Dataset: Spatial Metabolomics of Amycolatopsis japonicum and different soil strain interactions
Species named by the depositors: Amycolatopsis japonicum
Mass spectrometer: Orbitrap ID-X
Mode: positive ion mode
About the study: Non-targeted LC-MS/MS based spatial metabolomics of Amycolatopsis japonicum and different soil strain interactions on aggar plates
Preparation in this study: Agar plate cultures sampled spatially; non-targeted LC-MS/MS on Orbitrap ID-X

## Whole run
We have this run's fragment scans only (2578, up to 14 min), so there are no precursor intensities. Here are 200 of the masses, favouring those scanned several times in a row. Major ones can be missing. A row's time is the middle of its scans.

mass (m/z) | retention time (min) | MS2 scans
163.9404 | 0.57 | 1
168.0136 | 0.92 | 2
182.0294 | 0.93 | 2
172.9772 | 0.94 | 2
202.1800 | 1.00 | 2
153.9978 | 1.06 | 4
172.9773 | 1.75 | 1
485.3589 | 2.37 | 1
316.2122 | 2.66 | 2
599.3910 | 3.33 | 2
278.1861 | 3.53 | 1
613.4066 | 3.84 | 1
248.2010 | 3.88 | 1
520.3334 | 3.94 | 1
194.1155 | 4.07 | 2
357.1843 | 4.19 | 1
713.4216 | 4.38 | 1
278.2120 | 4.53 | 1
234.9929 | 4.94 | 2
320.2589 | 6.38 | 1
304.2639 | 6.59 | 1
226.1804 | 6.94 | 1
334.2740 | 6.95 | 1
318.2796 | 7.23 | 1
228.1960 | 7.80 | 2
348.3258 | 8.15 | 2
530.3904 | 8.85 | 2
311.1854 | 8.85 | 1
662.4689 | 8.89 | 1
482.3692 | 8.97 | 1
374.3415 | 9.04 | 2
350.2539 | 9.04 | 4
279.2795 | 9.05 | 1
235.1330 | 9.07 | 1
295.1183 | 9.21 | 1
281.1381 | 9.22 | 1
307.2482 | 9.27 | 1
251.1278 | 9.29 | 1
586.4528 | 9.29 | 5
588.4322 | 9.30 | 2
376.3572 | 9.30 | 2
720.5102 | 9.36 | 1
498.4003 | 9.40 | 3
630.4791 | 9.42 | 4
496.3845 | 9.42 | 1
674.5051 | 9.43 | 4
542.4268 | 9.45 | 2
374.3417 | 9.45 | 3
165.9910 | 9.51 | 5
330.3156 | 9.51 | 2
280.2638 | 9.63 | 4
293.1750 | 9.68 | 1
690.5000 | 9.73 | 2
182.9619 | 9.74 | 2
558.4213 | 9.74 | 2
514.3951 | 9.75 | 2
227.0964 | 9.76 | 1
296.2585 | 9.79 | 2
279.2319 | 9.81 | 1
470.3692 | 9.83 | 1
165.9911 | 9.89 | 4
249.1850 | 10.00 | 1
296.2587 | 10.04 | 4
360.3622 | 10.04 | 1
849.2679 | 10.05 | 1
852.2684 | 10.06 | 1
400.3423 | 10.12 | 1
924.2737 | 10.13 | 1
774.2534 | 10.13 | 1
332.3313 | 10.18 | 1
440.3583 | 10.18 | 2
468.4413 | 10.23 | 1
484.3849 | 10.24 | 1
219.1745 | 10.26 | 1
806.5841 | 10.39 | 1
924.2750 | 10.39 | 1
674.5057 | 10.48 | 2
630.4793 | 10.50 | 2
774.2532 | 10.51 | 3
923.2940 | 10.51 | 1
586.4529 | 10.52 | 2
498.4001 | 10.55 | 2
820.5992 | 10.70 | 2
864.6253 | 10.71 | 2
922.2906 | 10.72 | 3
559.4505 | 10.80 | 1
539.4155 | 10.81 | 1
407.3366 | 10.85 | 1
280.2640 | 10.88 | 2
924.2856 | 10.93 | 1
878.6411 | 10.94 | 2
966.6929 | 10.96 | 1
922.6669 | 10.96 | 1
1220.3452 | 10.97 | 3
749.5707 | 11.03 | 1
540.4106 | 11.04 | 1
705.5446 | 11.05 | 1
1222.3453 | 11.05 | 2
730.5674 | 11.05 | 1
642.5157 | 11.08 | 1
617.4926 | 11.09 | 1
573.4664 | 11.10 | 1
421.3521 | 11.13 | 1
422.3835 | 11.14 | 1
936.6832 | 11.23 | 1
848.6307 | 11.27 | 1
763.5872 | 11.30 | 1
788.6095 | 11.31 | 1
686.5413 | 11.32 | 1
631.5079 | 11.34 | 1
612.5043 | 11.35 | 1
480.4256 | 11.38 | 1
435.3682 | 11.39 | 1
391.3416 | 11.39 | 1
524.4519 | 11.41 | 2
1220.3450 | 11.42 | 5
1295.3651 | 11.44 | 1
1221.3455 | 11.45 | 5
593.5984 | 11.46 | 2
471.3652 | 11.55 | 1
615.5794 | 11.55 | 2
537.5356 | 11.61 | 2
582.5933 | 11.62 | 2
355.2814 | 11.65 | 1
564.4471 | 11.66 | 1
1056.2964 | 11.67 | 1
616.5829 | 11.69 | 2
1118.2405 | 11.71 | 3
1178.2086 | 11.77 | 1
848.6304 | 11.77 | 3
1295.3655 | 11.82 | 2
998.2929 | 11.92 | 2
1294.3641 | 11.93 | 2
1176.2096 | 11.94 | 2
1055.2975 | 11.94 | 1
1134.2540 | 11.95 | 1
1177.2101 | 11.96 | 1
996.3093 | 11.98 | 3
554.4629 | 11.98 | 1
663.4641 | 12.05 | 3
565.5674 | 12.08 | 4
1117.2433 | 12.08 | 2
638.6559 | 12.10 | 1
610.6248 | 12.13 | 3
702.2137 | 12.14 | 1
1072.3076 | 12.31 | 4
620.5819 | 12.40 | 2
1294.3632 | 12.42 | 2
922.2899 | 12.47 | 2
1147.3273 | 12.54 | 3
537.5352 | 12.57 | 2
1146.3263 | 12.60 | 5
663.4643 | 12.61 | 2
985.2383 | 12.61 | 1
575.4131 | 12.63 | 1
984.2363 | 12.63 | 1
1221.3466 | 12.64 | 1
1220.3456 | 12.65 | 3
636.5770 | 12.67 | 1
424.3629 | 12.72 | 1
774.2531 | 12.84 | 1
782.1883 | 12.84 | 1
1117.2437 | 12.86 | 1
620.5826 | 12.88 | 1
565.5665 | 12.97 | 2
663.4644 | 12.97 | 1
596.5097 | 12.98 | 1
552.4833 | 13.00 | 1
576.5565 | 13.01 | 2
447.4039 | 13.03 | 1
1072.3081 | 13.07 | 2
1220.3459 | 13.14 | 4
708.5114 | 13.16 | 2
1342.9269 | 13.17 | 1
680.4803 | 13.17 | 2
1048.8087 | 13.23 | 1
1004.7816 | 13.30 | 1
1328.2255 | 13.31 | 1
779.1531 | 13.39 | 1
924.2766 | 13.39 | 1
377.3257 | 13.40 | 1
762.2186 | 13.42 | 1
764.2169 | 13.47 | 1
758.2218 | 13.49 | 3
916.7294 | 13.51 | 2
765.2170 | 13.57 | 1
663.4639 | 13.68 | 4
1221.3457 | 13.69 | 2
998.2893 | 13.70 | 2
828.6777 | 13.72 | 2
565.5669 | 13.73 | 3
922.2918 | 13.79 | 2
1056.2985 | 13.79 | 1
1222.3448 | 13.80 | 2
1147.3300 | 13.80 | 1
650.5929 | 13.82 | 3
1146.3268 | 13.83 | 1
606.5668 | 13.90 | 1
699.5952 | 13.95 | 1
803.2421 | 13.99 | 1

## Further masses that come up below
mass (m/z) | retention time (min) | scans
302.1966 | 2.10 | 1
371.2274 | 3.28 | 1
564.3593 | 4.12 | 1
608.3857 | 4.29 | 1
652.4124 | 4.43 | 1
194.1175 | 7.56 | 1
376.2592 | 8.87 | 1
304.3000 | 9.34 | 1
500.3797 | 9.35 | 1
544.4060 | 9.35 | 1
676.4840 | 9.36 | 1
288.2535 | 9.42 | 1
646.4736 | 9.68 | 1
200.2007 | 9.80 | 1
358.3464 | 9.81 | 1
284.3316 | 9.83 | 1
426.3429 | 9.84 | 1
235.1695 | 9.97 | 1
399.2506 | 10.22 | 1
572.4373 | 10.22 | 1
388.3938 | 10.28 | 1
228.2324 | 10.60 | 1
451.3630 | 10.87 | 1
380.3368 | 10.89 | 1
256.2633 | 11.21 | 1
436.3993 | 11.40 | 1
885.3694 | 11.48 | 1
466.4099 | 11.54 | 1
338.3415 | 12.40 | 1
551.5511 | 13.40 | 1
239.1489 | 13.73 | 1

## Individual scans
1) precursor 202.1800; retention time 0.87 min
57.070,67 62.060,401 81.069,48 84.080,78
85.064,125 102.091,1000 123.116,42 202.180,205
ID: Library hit: 4-Hydroxy-1-(2-hydroxyethyl)-2,2,6,6-tetramethylpiperidine; C11H23NO2; [M+H]+; CC1(C)CC(O)CC(C)(C)N1CCO. Regioisomers cannot be ruled out by MS2.
Peak assignments:
- 57.070 C4H9+
- 62.060 C2H8NO+
- 81.069 C6H9+
- 84.080 C5H10N+ tetrahydropyridinium (piperidine type)
- 85.064 C5H9O+
- 102.091 C5H12NO+
- 123.116 C9H15+
- 202.180 precursor

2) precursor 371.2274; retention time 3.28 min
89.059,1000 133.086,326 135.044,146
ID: [M+H]+ of C16H34O9, probably Octaethylene glycol, OCCOCCOCCOCCOCCOCCOCCOCCO. Class: Organooxygen compounds.
Structure candidates for C16H34O9 [M+H]+, most likely first:
- Octaethylene glycol, OCCOCCOCCOCCOCCOCCOCCOCCO, p=0.90
- none of these, p=0.10
Peak assignments:
- 89.059 C4H9O2+ from *CCOCCO
- 135.044 C8H7O2+

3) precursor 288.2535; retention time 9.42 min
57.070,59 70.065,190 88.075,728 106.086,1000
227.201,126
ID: [M+H]+ of Lauryl diethanolamide (C16H33NO3); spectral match. C(CCCCCC)CCCCC(=O)N(CCO)CCO Chain isomers are possible. Class: Fatty Acyls.
Peak assignments:
- 57.070 C4H9+
- 70.065 C4H8N+
- 88.075 C4H10NO+
- 106.086 C4H12NO2+
- 227.201 C14H27O2+ (C2H7NO lost)

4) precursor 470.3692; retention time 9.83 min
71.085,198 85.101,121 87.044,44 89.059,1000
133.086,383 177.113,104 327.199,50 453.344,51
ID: [M+NH4]+ of C23H48O8; a weak lead is CCCCCCCCCOCCOCCOCCOCCOCCOCCOCCO or something close to it. Class: Organooxygen compounds.
Structure candidates for C23H48O8 [M+NH4]+, most likely first:
- CCCCCCCCCOCCOCCOCCOCCOCCOCCOCCO, p=0.41
- CCC(C)CCCCCOCCOCCOCCOCCOCCOCCOCCO (in silico), p=0.03
- CC(C)CCCCCCOCCOCCOCCOCCOCCOCCOCCO (in silico), p=0.03
- none of these, p=0.53
Peak assignments:
- 71.085 C5H11+
- 85.101 C6H13+
- 87.044 C4H7O2+
- 89.059 C4H9O2+

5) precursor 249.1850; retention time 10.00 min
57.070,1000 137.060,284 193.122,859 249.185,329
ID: [M+H]+ of C16H24O2, probably 3',5'-Bis(tert-butyl)-4'-hydroxyacetophenone, CC(=O)c1cc(C(C)(C)C)c(O)c(C(C)(C)C)c1.
Structure candidates for C16H24O2 [M+H]+, most likely first:
- 3',5'-Bis(tert-butyl)-4'-hydroxyacetophenone, CC(=O)c1cc(C(C)(C)C)c(O)c(C(C)(C)C)c1, p=0.75
- 1-(3,5-ditert-butyl-2-hydroxyphenyl)ethanone, CC(=O)c1cc(C(C)(C)C)cc(C(C)(C)C)c1O, p=0.03
- 7-tert-butyl-2,2,8-trimethyl-3,4-dihydrochromen-6-ol, Cc1c2c(cc(O)c1C(C)(C)C)CCC(C)(C)O2, p=0.03
- none of these, p=0.19
Peak assignments:
- 57.070 C4H9+ from *C(C)(C)C
- 137.060 C8H9O2+
- 193.122 C12H17O2+ from *c1cc(C(C)=O)cc(C(C)(C)C)c1O
- 249.185 precursor

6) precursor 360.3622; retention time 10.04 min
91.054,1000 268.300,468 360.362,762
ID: [M]+ of C25H46N: Cetalkonium, CCCCCCCCCCCCCCCC[N+](C)(C)Cc1ccccc1, or an isomer much like it. Class: Benzene and substituted derivatives.
Peak assignments:
- 91.054 C7H7+
- 268.300 C18H38N+ (C7H8 lost)
- 360.362 precursor

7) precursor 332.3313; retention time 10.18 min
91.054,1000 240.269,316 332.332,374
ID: [M]+ of C23H42N; probably Benzyl-dimethyl-tetradecylammonium, CCCCCCCCCCCCCC[N+](C)(C)Cc1ccccc1 or a near isomer. Class: Benzene and substituted derivatives. A better scan would help confirm this.
Peak assignments:
- 91.054 C7H7+
- 240.269 C16H34N+ (C7H8 lost)
- 332.332 precursor

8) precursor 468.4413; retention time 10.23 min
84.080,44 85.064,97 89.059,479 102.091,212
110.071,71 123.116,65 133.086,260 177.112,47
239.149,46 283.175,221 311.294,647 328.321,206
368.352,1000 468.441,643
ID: [M+H]+ of C29H57NO3; a weak lead is CCCCCCCCCCCCCCCCCC(=O)OCCN1C(C)(C)CC(O)CC1(C)C or something close to it. Class: Fatty Acyls.
Structure candidates for C29H57NO3 [M+H]+, most likely first:
- CCCCCCCCCCCCCCCCCC(=O)OCCN1C(C)(C)CC(O)CC1(C)C, p=0.39
- none of these, p=0.61
Peak assignments:
- 84.080 C5H10N+
- 85.064 C5H9O+
- 102.091 C5H12NO+
- 123.116 C9H15+
- 311.294 C20H39O2+
- 328.321 C20H42NO2+
- 368.352 C23H46NO2+
- 468.441 precursor

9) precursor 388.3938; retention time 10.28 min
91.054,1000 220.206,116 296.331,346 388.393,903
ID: [M]+ of C27H50N; probably N-Benzyldimethylstearyl ammonium, CCCCCCCCCCCCCCCCCC[N+](C)(C)Cc1ccccc1 or a near isomer. Class: Benzene and substituted derivatives.
Peak assignments:
- 91.054 C7H7+
- 220.206 C15H26N+
- 296.331 C20H42N+ (C7H8 lost)
- 388.393 precursor

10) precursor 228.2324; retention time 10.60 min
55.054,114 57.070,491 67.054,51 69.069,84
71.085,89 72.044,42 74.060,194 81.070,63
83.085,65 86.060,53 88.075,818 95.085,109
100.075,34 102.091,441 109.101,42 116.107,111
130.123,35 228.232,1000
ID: [M+H]+ of C14H29NO: Tetradecanamide, CCCCCCCCCCCCCC(N)=O, or an isomer much like it. Class: Fatty Acyls.
Peak assignments:
- 55.054 C4H7+
- 57.070 C4H9+
- 67.054 C5H7+
- 69.069 C5H9+
- 71.085 C5H11+
- 72.044 C3H6NO+
- 74.060 C3H8NO+
- 81.070 C6H9+
- 83.085 C6H11+
- 86.060 C4H8NO+
- 88.075 C4H10NO+
- 95.085 C7H11+
- 100.075 C5H10NO+
- 102.091 C5H12NO+
- 109.101 C8H13+
- 116.107 C6H14NO+
- 130.123 C7H16NO+ (C7H14 lost)
- 228.232 precursor

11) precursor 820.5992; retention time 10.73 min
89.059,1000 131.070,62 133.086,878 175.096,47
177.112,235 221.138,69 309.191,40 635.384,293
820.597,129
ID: [M+NH4]+ of C40H82O15; a weak lead is CCCCCCCCCCCCOCCOCCOCCOCCOCCOCCOCCOCCOCCOCCOCCOCCOCCOCCO or something close to it. A better scan would help confirm this.
Structure candidates for C40H82O15 [M+NH4]+, most likely first:
- CCCCCCCCCCCCOCCOCCOCCOCCOCCOCCOCCOCCOCCOCCOCCOCCOCCOCCO, p=0.29
- none of these, p=0.71
Peak assignments:
- 89.059 C4H9O2+
- 131.070 C6H11O3+
- 175.096 C8H15O4+
- 221.138 C10H21O5+
- 635.384 C28H59O15+
- 820.597 precursor

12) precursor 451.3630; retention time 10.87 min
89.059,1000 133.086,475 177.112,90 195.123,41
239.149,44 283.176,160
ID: [M+H]+ of C24H50O7; a weak lead is Hexaethylene glycol monododecyl ether, CCCCCCCCCCCCOCCOCCOCCOCCOCCOCCO or something close to it. Class: Organooxygen compounds.
Peak assignments:
- 195.123 C8H19O5+
- 239.149 C10H23O6+

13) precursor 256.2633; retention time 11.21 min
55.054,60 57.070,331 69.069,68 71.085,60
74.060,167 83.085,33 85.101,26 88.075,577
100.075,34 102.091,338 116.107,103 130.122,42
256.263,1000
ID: Putatively Palmitamide (C16H33NO, [M+H]+): CCCCCCCCCCCCCCCC(N)=O Chain isomers are possible. Compound class: Lipids and lipid-like molecules / Fatty Acyls.
Peak assignments:
- 55.054 C4H7+
- 57.070 C4H9+
- 69.069 C5H9+
- 71.085 C5H11+
- 74.060 C3H8NO+
- 83.085 C6H11+
- 85.101 C6H13+
- 88.075 C4H10NO+
- 100.075 C5H10NO+
- 102.091 C5H12NO+
- 116.107 C6H14NO+
- 130.122 C7H16NO+
- 256.263 precursor

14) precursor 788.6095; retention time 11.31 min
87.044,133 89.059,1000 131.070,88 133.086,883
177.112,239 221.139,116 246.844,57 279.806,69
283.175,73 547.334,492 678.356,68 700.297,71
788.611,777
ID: [M+NH4]+ of C40H82O13; a weak lead is CCCCCCCCCCCCCCCCOCCOCCOCCOCCOCCOCCOCCOCCOCCOCCOCCOCCO or something close to it.
Structure candidates for C40H82O13 [M+NH4]+, most likely first:
- CCCCCCCCCCCCCCCCOCCOCCOCCOCCOCCOCCOCCOCCOCCOCCOCCOCCO, p=0.40
- CCCCCCCCC(CCCCCC)COCCOCCOCCOCCOCCOCCOCCOCCOCCOCCOCCOCCO, p=0.05
- CCCCCCCCCCCCC(CC)COCCOCCOCCOCCOCCOCCOCCOCCOCCOCCOCCOCCO, p=0.03
- none of these, p=0.52
Peak assignments:
- 87.044 C4H7O2+
- 89.059 C4H9O2+
- 131.070 C6H11O3+
- 283.175 C12H27O7+
- 788.611 precursor

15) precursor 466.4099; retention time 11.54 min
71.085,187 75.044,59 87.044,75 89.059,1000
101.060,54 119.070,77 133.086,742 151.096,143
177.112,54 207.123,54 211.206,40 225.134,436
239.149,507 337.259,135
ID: [M+NH4]+ of C25H52O6; a weak lead is CCCCCCCCCCCCCCCOCCOCCOCCOCCOCCO or something close to it.
Peak assignments:
- 71.085 C5H11+
- 75.044 C3H7O2+
- 87.044 C4H7O2+
- 101.060 C5H9O2+
- 119.070 C5H11O3+
- 151.096 C6H15O4+
- 225.134 C9H21O6+
- 239.149 C10H23O6+

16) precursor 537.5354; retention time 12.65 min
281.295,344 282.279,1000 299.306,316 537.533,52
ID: [M+H]+ of C34H68N2O2; probably N-[2-(hexadecanoylamino)ethyl]hexadecanamide, CCCCCCCCCCCCCCCC(=O)NCCNC(=O)CCCCCCCCCCCCCCC or a near isomer. Class: Fatty Acyls.
Peak assignments:
- 281.295 C18H37N2+
- 282.279 C18H36NO+
- 299.306 C18H39N2O+
- 537.533 precursor

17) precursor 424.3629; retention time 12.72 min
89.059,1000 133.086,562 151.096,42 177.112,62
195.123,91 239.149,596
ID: [M+NH4]+ of C22H46O6; probably Laureth-5, CCCCCCCCCCCCOCCOCCOCCOCCOCCO or a near isomer. Class: Organooxygen compounds.
Structure candidates for C22H46O6 [M+NH4]+, most likely first:
- Laureth-5, CCCCCCCCCCCCOCCOCCOCCOCCOCCO, p=0.49
- CCCCCCCCCCC(C)OCCOCCOCCOCCOCCO, p=0.17
- CCCCCCCCCC(CC)OCCOCCOCCOCCOCCO, p=0.09
- CCCCCCCC(CCCC)OCCOCCOCCOCCOCCO, p=0.04
- none of these, p=0.21
Peak assignments:
- 151.096 C6H15O4+
- 195.123 C8H19O5+
- 239.149 C10H23O6+

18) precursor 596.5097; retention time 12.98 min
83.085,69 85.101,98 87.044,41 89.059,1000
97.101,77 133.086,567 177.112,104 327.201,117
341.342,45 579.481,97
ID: [M+NH4]+ of C32H66O8; a weak lead is CCCCCCCCCCCCCCCCCCOCCOCCOCCOCCOCCOCCOCCO or something close to it.
Peak assignments:
- 83.085 C6H11+
- 85.101 C6H13+
- 87.044 C4H7O2+
- 97.101 C7H13+
- 327.201 C14H31O8+
- 579.481 C32H67O8+ (NH3 lost)

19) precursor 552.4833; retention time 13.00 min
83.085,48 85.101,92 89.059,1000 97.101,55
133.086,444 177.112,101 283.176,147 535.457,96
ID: [M+NH4]+ of C30H62O7; a weak lead is CCCCCCCCCCCCCCCCCCOCCOCCOCCOCCOCCOCCO or something close to it. Class: Organooxygen compounds.
Peak assignments:
- 83.085 C6H11+
- 85.101 C6H13+
- 97.101 C7H13+
- 535.457 C30H63O7+ (NH3 lost)

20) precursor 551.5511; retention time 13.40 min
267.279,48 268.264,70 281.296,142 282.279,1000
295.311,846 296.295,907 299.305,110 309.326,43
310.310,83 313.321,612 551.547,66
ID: [M+H]+ of C35H70N2O2; a weak lead is N-[2-(hexadecanoylamino)ethyl]heptadecanamide, CCCCCCCCCCCCCCCCC(=O)NCCNC(=O)CCCCCCCCCCCCCCC or something close to it. Class: Fatty Acyls.
Peak assignments:
- 267.279 C17H35N2+
- 282.279 C18H36NO+
- 295.311 C19H39N2+
- 296.295 C19H38NO+
- 299.305 C18H39N2O+
- 309.326 C20H41N2+
- 310.310 C20H40NO+
- 313.321 C19H41N2O+
- 551.547 precursor

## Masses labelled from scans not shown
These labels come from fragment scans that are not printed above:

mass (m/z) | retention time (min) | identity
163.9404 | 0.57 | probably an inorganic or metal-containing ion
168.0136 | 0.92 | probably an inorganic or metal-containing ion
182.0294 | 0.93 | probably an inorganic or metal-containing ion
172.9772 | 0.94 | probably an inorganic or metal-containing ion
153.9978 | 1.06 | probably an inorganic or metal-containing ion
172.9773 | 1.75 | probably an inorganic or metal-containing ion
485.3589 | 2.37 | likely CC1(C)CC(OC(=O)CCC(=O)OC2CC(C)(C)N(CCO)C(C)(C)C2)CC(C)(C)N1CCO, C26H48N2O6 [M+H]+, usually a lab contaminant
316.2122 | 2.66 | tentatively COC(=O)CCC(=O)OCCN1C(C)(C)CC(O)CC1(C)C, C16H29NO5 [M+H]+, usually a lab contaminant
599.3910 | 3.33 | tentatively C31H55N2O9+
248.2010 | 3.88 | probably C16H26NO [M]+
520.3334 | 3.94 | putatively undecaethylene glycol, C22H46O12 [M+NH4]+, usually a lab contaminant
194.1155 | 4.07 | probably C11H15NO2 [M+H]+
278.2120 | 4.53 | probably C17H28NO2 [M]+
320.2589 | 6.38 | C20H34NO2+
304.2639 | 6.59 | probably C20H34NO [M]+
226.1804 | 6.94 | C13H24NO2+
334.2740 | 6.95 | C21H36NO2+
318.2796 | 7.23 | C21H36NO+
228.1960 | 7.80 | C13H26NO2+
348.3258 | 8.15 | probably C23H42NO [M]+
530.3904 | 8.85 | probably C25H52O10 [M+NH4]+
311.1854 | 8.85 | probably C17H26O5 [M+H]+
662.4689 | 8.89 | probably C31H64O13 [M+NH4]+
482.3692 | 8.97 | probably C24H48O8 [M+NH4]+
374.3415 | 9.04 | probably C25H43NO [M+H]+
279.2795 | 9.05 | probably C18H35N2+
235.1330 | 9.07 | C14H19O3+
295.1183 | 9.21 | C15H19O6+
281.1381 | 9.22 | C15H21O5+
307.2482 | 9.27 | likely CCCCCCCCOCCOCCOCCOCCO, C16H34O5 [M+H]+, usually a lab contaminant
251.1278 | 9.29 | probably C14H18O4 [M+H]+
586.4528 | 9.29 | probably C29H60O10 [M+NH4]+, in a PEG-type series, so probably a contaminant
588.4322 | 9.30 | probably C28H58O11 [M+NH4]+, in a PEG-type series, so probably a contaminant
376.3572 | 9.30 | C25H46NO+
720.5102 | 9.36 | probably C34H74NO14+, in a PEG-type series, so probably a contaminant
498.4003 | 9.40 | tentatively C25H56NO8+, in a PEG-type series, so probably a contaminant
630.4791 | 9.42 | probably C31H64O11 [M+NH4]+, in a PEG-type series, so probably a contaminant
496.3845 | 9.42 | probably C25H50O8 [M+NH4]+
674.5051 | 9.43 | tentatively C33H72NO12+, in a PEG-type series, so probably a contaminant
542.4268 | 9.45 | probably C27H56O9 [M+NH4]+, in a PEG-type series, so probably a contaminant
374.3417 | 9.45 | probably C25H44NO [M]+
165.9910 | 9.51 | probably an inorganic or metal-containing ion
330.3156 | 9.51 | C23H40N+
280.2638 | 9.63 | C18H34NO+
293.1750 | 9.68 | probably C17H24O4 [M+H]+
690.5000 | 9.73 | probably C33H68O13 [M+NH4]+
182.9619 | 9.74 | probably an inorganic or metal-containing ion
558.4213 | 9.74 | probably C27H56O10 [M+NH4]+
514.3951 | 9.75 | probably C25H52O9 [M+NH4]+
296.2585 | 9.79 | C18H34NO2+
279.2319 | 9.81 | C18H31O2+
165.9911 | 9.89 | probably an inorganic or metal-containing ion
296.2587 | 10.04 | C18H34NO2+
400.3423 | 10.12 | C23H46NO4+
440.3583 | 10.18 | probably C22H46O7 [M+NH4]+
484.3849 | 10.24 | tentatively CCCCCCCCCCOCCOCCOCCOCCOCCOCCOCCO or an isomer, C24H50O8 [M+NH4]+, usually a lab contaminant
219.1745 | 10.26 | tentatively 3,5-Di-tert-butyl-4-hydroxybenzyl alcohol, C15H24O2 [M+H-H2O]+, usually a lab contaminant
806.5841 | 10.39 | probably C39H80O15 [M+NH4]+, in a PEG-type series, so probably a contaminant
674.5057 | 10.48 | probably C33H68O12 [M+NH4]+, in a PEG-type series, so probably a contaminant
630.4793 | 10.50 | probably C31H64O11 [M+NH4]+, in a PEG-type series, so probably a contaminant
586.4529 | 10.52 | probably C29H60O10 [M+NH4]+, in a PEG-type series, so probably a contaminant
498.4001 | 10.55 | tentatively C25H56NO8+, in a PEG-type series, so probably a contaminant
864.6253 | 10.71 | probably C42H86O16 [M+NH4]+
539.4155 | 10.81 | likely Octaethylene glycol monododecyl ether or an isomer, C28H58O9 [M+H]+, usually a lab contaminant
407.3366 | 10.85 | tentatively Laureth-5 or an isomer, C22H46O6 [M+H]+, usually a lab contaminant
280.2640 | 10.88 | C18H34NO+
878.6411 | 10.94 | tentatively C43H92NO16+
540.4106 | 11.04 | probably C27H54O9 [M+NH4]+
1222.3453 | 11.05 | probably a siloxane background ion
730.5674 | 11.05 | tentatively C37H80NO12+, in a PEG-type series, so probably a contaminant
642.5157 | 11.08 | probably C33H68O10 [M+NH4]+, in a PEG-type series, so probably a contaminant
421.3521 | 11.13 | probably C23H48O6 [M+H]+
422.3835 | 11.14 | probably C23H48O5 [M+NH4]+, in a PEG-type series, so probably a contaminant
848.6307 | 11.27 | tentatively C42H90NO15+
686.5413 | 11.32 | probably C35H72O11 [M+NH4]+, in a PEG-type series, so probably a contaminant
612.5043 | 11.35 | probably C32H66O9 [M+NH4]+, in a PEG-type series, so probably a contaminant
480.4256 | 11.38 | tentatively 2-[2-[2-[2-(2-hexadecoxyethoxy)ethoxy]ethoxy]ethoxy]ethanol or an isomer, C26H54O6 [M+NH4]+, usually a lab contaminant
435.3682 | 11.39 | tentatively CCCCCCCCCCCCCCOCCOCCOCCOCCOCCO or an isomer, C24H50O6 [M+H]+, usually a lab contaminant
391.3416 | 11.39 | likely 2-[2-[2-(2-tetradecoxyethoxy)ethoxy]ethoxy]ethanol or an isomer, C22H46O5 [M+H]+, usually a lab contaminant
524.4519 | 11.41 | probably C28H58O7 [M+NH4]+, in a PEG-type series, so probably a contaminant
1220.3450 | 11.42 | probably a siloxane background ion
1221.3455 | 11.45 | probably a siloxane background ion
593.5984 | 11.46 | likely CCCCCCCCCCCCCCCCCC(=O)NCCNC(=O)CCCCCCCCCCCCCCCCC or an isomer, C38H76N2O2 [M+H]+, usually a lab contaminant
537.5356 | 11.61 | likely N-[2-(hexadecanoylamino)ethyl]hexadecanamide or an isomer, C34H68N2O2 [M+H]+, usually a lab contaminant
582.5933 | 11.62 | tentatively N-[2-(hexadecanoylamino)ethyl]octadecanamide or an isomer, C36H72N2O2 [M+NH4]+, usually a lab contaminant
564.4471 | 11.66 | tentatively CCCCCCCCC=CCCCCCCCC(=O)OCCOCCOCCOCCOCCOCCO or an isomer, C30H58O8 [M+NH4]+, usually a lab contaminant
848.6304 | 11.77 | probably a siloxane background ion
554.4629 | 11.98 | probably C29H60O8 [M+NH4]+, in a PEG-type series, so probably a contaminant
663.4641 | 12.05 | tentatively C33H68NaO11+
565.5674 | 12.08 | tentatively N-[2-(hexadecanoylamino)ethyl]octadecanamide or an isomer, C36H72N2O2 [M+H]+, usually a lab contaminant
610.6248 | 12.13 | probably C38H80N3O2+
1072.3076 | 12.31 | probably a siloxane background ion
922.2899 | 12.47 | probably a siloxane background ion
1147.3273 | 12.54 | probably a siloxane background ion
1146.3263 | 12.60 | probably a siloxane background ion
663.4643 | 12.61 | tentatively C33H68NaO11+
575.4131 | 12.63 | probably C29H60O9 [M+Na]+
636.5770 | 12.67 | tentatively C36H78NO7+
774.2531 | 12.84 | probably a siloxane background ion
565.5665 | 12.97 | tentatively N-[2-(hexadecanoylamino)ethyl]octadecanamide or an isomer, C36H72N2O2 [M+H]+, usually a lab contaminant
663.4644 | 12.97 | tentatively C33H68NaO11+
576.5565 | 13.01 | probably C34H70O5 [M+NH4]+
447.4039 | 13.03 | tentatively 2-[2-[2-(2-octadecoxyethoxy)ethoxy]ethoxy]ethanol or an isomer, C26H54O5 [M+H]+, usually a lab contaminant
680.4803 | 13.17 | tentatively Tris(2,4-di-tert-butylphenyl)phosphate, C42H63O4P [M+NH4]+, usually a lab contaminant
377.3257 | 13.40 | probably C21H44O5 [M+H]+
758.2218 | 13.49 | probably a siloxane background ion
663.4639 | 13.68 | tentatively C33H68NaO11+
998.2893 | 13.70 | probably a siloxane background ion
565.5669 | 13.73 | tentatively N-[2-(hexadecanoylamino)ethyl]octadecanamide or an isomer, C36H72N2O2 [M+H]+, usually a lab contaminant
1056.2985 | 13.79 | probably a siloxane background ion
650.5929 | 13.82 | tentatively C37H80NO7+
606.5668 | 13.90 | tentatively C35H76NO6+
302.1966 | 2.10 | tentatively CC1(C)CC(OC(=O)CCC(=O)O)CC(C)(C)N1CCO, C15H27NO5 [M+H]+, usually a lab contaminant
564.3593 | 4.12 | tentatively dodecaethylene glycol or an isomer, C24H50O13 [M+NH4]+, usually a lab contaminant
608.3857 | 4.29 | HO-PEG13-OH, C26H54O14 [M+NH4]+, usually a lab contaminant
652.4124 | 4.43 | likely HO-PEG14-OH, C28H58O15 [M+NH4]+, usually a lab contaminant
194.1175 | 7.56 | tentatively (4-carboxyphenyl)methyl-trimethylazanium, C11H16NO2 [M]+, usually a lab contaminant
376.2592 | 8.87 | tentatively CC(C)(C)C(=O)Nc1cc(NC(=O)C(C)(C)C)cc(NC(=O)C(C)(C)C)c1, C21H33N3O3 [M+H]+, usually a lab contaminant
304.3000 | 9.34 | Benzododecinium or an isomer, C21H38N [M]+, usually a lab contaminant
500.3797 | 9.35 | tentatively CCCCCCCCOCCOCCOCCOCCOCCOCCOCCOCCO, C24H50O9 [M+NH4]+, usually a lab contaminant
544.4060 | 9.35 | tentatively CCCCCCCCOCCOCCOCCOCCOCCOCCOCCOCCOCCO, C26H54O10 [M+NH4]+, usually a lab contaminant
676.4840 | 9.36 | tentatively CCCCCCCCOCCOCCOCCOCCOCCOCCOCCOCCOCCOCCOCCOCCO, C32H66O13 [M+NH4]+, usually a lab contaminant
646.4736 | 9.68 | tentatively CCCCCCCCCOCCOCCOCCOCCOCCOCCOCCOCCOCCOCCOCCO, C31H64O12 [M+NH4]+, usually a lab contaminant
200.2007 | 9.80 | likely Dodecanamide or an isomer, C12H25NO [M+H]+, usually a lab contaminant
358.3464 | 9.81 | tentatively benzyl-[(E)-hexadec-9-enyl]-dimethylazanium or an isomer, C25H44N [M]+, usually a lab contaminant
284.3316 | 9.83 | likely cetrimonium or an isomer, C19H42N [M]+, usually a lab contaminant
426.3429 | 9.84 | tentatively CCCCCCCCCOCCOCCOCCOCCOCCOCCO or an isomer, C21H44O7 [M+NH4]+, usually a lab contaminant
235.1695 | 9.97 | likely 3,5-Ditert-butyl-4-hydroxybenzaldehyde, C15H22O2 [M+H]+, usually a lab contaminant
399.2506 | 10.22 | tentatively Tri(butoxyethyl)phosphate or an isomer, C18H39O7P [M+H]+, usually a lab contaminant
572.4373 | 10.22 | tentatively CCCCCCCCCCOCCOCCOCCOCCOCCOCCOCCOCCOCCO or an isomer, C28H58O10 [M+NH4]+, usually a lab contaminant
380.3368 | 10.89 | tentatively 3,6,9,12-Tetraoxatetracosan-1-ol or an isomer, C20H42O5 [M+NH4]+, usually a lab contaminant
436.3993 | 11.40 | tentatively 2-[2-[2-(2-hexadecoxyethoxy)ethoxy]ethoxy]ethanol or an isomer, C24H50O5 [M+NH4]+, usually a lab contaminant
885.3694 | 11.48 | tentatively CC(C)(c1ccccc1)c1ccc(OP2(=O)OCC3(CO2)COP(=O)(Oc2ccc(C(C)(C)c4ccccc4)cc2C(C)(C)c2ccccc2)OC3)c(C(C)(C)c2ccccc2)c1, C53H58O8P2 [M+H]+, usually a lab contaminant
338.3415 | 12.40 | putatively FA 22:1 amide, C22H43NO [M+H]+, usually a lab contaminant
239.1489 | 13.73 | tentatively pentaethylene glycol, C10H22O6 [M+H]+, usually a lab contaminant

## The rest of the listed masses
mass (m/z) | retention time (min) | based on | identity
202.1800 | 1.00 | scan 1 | putatively 4-Hydroxy-1-(2-hydroxyethyl)-2,2,6,6-tetramethylpiperidine, C11H23NO2 [M+H]+, usually a lab contaminant
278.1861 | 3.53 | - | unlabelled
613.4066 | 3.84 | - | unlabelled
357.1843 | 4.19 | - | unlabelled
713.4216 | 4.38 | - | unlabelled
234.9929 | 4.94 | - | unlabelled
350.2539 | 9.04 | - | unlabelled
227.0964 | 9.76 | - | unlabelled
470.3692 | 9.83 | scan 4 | tentatively CCCCCCCCCOCCOCCOCCOCCOCCOCCOCCO or an isomer, C23H48O8 [M+NH4]+, usually a lab contaminant
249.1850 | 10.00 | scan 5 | likely 3',5'-Bis(tert-butyl)-4'-hydroxyacetophenone, C16H24O2 [M+H]+, usually a lab contaminant
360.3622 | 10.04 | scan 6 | Cetalkonium or an isomer, C25H46N [M]+, usually a lab contaminant
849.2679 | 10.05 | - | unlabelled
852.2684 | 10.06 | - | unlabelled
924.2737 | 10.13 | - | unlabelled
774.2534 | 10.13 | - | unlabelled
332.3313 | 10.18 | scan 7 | likely Benzyl-dimethyl-tetradecylammonium or an isomer, C23H42N [M]+, usually a lab contaminant
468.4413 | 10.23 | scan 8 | tentatively CCCCCCCCCCCCCCCCCC(=O)OCCN1C(C)(C)CC(O)CC1(C)C or an isomer, C29H57NO3 [M+H]+, usually a lab contaminant
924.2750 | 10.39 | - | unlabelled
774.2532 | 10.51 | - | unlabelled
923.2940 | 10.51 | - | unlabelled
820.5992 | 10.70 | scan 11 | tentatively CCCCCCCCCCCCOCCOCCOCCOCCOCCOCCOCCOCCOCCOCCOCCOCCOCCOCCO or an isomer, C40H82O15 [M+NH4]+, usually a lab contaminant
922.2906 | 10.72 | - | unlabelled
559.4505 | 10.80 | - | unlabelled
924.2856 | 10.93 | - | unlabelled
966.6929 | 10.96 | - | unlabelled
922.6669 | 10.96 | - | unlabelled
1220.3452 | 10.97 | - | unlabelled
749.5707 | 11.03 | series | likely an ethoxylated polymer, one of a series 44.026 Da apart in neutral mass
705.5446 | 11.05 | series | likely an ethoxylated polymer, one of a series 44.026 Da apart in neutral mass
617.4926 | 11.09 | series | likely an ethoxylated polymer, one of a series 44.026 Da apart in neutral mass
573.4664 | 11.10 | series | likely an ethoxylated polymer, one of a series 44.026 Da apart in neutral mass
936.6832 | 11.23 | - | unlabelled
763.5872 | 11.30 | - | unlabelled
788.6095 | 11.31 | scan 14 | tentatively CCCCCCCCCCCCCCCCOCCOCCOCCOCCOCCOCCOCCOCCOCCOCCOCCOCCO or an isomer, C40H82O13 [M+NH4]+, usually a lab contaminant
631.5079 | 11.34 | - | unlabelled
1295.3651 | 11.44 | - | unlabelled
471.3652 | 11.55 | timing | probably [M+Na]+ of the molecule that gives 466.4099 (tentatively CCCCCCCCCCCCCCCOCCOCCOCCOCCOCCO or an isomer), usually a lab contaminant
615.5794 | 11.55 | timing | probably [M+Na]+ of the molecule that gives 593.5984 (C38H76N2O2), usually a lab contaminant
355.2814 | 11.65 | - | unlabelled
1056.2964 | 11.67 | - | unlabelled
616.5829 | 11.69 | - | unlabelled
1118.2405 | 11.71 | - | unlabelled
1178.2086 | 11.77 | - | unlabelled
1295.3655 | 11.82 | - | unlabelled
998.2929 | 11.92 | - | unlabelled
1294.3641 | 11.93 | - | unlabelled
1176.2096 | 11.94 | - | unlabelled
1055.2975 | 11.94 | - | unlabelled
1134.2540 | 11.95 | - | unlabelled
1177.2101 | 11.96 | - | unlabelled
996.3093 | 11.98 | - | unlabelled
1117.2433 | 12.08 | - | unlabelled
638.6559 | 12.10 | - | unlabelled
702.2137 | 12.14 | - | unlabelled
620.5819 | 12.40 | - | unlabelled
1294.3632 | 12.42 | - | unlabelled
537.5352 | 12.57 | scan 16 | likely N-[2-(hexadecanoylamino)ethyl]hexadecanamide or an isomer, C34H68N2O2 [M+H]+, usually a lab contaminant
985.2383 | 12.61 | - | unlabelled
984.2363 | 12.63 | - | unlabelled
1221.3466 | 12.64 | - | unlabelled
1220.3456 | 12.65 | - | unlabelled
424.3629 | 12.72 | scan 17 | likely Laureth-5 or an isomer, C22H46O6 [M+NH4]+, usually a lab contaminant
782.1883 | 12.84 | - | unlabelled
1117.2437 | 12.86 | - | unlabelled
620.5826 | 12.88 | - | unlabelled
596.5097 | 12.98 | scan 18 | tentatively CCCCCCCCCCCCCCCCCCOCCOCCOCCOCCOCCOCCOCCO or an isomer, C32H66O8 [M+NH4]+, usually a lab contaminant
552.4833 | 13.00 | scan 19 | tentatively CCCCCCCCCCCCCCCCCCOCCOCCOCCOCCOCCOCCO or an isomer, C30H62O7 [M+NH4]+, usually a lab contaminant
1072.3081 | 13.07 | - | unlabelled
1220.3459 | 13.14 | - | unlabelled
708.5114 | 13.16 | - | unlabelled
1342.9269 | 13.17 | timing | probably [2M+NH4]+ of the molecule that gives 680.4803 (tentatively Tris(2,4-di-tert-butylphenyl)phosphate), usually a lab contaminant
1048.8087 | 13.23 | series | likely an ethoxylated polymer, one of a series 44.026 Da apart in neutral mass
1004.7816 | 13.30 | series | likely an ethoxylated polymer, one of a series 44.026 Da apart in neutral mass
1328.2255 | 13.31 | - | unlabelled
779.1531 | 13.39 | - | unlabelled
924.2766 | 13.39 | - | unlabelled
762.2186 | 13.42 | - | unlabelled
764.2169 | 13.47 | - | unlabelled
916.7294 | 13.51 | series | likely an ethoxylated polymer, one of a series 44.026 Da apart in neutral mass
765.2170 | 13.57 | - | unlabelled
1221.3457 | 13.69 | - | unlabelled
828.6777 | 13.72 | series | likely an ethoxylated polymer, one of a series 44.026 Da apart in neutral mass
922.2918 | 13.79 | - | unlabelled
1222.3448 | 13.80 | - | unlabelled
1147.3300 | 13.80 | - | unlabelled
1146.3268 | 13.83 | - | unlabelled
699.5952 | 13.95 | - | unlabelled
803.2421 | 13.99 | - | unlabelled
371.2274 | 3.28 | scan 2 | likely Octaethylene glycol, C16H34O9 [M+H]+, usually a lab contaminant
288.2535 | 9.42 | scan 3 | putatively Lauryl diethanolamide or an isomer, C16H33NO3 [M+H]+, usually a lab contaminant
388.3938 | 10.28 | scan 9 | likely N-Benzyldimethylstearyl ammonium or an isomer, C27H50N [M]+, usually a lab contaminant
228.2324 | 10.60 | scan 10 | Tetradecanamide or an isomer, C14H29NO [M+H]+, usually a lab contaminant
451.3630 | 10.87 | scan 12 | tentatively Hexaethylene glycol monododecyl ether or an isomer, C24H50O7 [M+H]+, usually a lab contaminant
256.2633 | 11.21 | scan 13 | putatively Palmitamide or an isomer, C16H33NO [M+H]+, usually a lab contaminant
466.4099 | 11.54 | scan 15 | tentatively CCCCCCCCCCCCCCCOCCOCCOCCOCCOCCO or an isomer, C25H52O6 [M+NH4]+, usually a lab contaminant
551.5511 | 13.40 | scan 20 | tentatively N-[2-(hexadecanoylamino)ethyl]heptadecanamide or an isomer, C35H70N2O2 [M+H]+, usually a lab contaminant

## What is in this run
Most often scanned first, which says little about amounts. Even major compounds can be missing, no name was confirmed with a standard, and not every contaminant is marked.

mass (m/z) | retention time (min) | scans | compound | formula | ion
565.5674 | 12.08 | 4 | tentatively N-[2-(hexadecanoylamino)ethyl]octadecanamide or an isomer, usually a lab contaminant | C36H72N2O2 | [M+H]+
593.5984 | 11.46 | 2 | likely CCCCCCCCCCCCCCCCCC(=O)NCCNC(=O)CCCCCCCCCCCCCCCCC or an isomer, usually a lab contaminant | C38H76N2O2 | [M+H]+
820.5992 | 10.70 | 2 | tentatively CCCCCCCCCCCCOCCOCCOCCOCCOCCOCCOCCOCCOCCOCCOCCOCCOCCOCCO or an isomer, usually a lab contaminant | C40H82O15 | [M+NH4]+
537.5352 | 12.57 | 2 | likely N-[2-(hexadecanoylamino)ethyl]hexadecanamide or an isomer, usually a lab contaminant | C34H68N2O2 | [M+H]+
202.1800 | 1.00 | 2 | putatively 4-Hydroxy-1-(2-hydroxyethyl)-2,2,6,6-tetramethylpiperidine, usually a lab contaminant | C11H23NO2 | [M+H]+
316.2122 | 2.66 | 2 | tentatively COC(=O)CCC(=O)OCCN1C(C)(C)CC(O)CC1(C)C, usually a lab contaminant | C16H29NO5 | [M+H]+
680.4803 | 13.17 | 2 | tentatively Tris(2,4-di-tert-butylphenyl)phosphate, usually a lab contaminant | C42H63O4P | [M+NH4]+
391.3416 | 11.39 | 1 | likely 2-[2-[2-(2-tetradecoxyethoxy)ethoxy]ethoxy]ethanol or an isomer, usually a lab contaminant | C22H46O5 | [M+H]+
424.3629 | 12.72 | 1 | likely Laureth-5 or an isomer, usually a lab contaminant | C22H46O6 | [M+NH4]+
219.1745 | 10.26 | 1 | tentatively 3,5-Di-tert-butyl-4-hydroxybenzyl alcohol, usually a lab contaminant | C15H24O2 | [M+H-H2O]+
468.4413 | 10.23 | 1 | tentatively CCCCCCCCCCCCCCCCCC(=O)OCCN1C(C)(C)CC(O)CC1(C)C or an isomer, usually a lab contaminant | C29H57NO3 | [M+H]+
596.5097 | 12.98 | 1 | tentatively CCCCCCCCCCCCCCCCCCOCCOCCOCCOCCOCCOCCOCCO or an isomer, usually a lab contaminant | C32H66O8 | [M+NH4]+
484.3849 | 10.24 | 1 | tentatively CCCCCCCCCCOCCOCCOCCOCCOCCOCCOCCO or an isomer, usually a lab contaminant | C24H50O8 | [M+NH4]+
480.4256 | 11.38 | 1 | tentatively 2-[2-[2-[2-(2-hexadecoxyethoxy)ethoxy]ethoxy]ethoxy]ethanol or an isomer, usually a lab contaminant | C26H54O6 | [M+NH4]+
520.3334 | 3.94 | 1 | putatively undecaethylene glycol, usually a lab contaminant | C22H46O12 | [M+NH4]+
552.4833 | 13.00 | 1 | tentatively CCCCCCCCCCCCCCCCCCOCCOCCOCCOCCOCCOCCO or an isomer, usually a lab contaminant | C30H62O7 | [M+NH4]+
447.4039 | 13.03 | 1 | tentatively 2-[2-[2-(2-octadecoxyethoxy)ethoxy]ethoxy]ethanol or an isomer, usually a lab contaminant | C26H54O5 | [M+H]+
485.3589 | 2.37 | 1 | likely CC1(C)CC(OC(=O)CCC(=O)OC2CC(C)(C)N(CCO)C(C)(C)C2)CC(C)(C)N1CCO, usually a lab contaminant | C26H48N2O6 | [M+H]+
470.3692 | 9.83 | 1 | tentatively CCCCCCCCCOCCOCCOCCOCCOCCOCCOCCO or an isomer, usually a lab contaminant | C23H48O8 | [M+NH4]+
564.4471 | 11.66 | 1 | tentatively CCCCCCCCC=CCCCCCCCC(=O)OCCOCCOCCOCCOCCOCCO or an isomer, usually a lab contaminant | C30H58O8 | [M+NH4]+
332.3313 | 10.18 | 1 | likely Benzyl-dimethyl-tetradecylammonium or an isomer, usually a lab contaminant | C23H42N | [M]+
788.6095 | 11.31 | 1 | tentatively CCCCCCCCCCCCCCCCOCCOCCOCCOCCOCCOCCOCCOCCOCCOCCOCCOCCO or an isomer, usually a lab contaminant | C40H82O13 | [M+NH4]+
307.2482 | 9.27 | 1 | likely CCCCCCCCOCCOCCOCCOCCO, usually a lab contaminant | C16H34O5 | [M+H]+
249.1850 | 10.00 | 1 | likely 3',5'-Bis(tert-butyl)-4'-hydroxyacetophenone, usually a lab contaminant | C16H24O2 | [M+H]+
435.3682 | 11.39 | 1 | tentatively CCCCCCCCCCCCCCOCCOCCOCCOCCOCCO or an isomer, usually a lab contaminant | C24H50O6 | [M+H]+
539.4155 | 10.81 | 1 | likely Octaethylene glycol monododecyl ether or an isomer, usually a lab contaminant | C28H58O9 | [M+H]+
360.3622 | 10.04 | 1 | Cetalkonium or an isomer, usually a lab contaminant | C25H46N | [M]+
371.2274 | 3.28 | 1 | likely Octaethylene glycol, usually a lab contaminant | C16H34O9 | [M+H]+
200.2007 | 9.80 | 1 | likely Dodecanamide or an isomer, usually a lab contaminant | C12H25NO | [M+H]+
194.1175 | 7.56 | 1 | tentatively (4-carboxyphenyl)methyl-trimethylazanium, usually a lab contaminant | C11H16NO2 | [M]+
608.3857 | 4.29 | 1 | HO-PEG13-OH, usually a lab contaminant | C26H54O14 | [M+NH4]+
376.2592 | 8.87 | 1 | tentatively CC(C)(C)C(=O)Nc1cc(NC(=O)C(C)(C)C)cc(NC(=O)C(C)(C)C)c1, usually a lab contaminant | C21H33N3O3 | [M+H]+
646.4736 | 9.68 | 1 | tentatively CCCCCCCCCOCCOCCOCCOCCOCCOCCOCCOCCOCCOCCOCCO, usually a lab contaminant | C31H64O12 | [M+NH4]+
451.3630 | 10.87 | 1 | tentatively Hexaethylene glycol monododecyl ether or an isomer, usually a lab contaminant | C24H50O7 | [M+H]+
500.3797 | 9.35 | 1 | tentatively CCCCCCCCOCCOCCOCCOCCOCCOCCOCCOCCO, usually a lab contaminant | C24H50O9 | [M+NH4]+
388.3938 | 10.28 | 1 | likely N-Benzyldimethylstearyl ammonium or an isomer, usually a lab contaminant | C27H50N | [M]+
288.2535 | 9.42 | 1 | putatively Lauryl diethanolamide or an isomer, usually a lab contaminant | C16H33NO3 | [M+H]+
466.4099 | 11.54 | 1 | tentatively CCCCCCCCCCCCCCCOCCOCCOCCOCCOCCO or an isomer, usually a lab contaminant | C25H52O6 | [M+NH4]+
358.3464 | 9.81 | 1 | tentatively benzyl-[(E)-hexadec-9-enyl]-dimethylazanium or an isomer, usually a lab contaminant | C25H44N | [M]+
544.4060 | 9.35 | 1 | tentatively CCCCCCCCOCCOCCOCCOCCOCCOCCOCCOCCOCCO, usually a lab contaminant | C26H54O10 | [M+NH4]+
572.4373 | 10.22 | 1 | tentatively CCCCCCCCCCOCCOCCOCCOCCOCCOCCOCCOCCOCCO or an isomer, usually a lab contaminant | C28H58O10 | [M+NH4]+
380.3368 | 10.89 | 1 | tentatively 3,6,9,12-Tetraoxatetracosan-1-ol or an isomer, usually a lab contaminant | C20H42O5 | [M+NH4]+
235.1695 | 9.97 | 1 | likely 3,5-Ditert-butyl-4-hydroxybenzaldehyde, usually a lab contaminant | C15H22O2 | [M+H]+
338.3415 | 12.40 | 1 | putatively FA 22:1 amide, usually a lab contaminant | C22H43NO | [M+H]+
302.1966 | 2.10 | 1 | tentatively CC1(C)CC(OC(=O)CCC(=O)O)CC(C)(C)N1CCO, usually a lab contaminant | C15H27NO5 | [M+H]+
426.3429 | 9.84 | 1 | tentatively CCCCCCCCCOCCOCCOCCOCCOCCOCCO or an isomer, usually a lab contaminant | C21H44O7 | [M+NH4]+
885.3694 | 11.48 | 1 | tentatively CC(C)(c1ccccc1)c1ccc(OP2(=O)OCC3(CO2)COP(=O)(Oc2ccc(C(C)(C)c4ccccc4)cc2C(C)(C)c2ccccc2)OC3)c(C(C)(C)c2ccccc2)c1, usually a lab contaminant | C53H58O8P2 | [M+H]+
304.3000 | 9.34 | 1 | Benzododecinium or an isomer, usually a lab contaminant | C21H38N | [M]+
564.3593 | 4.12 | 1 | tentatively dodecaethylene glycol or an isomer, usually a lab contaminant | C24H50O13 | [M+NH4]+
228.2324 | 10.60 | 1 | Tetradecanamide or an isomer, usually a lab contaminant | C14H29NO | [M+H]+
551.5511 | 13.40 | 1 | tentatively N-[2-(hexadecanoylamino)ethyl]heptadecanamide or an isomer, usually a lab contaminant | C35H70N2O2 | [M+H]+
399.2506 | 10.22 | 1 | tentatively Tri(butoxyethyl)phosphate or an isomer, usually a lab contaminant | C18H39O7P | [M+H]+
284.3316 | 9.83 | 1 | likely cetrimonium or an isomer, usually a lab contaminant | C19H42N | [M]+
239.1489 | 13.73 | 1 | tentatively pentaethylene glycol, usually a lab contaminant | C10H22O6 | [M+H]+
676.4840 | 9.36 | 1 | tentatively CCCCCCCCOCCOCCOCCOCCOCCOCCOCCOCCOCCOCCOCCOCCO, usually a lab contaminant | C32H66O13 | [M+NH4]+
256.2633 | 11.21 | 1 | putatively Palmitamide or an isomer, usually a lab contaminant | C16H33NO | [M+H]+
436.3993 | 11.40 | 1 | tentatively 2-[2-[2-(2-hexadecoxyethoxy)ethoxy]ethoxy]ethanol or an isomer, usually a lab contaminant | C24H50O5 | [M+NH4]+
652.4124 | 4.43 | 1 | likely HO-PEG14-OH, usually a lab contaminant | C28H58O15 | [M+NH4]+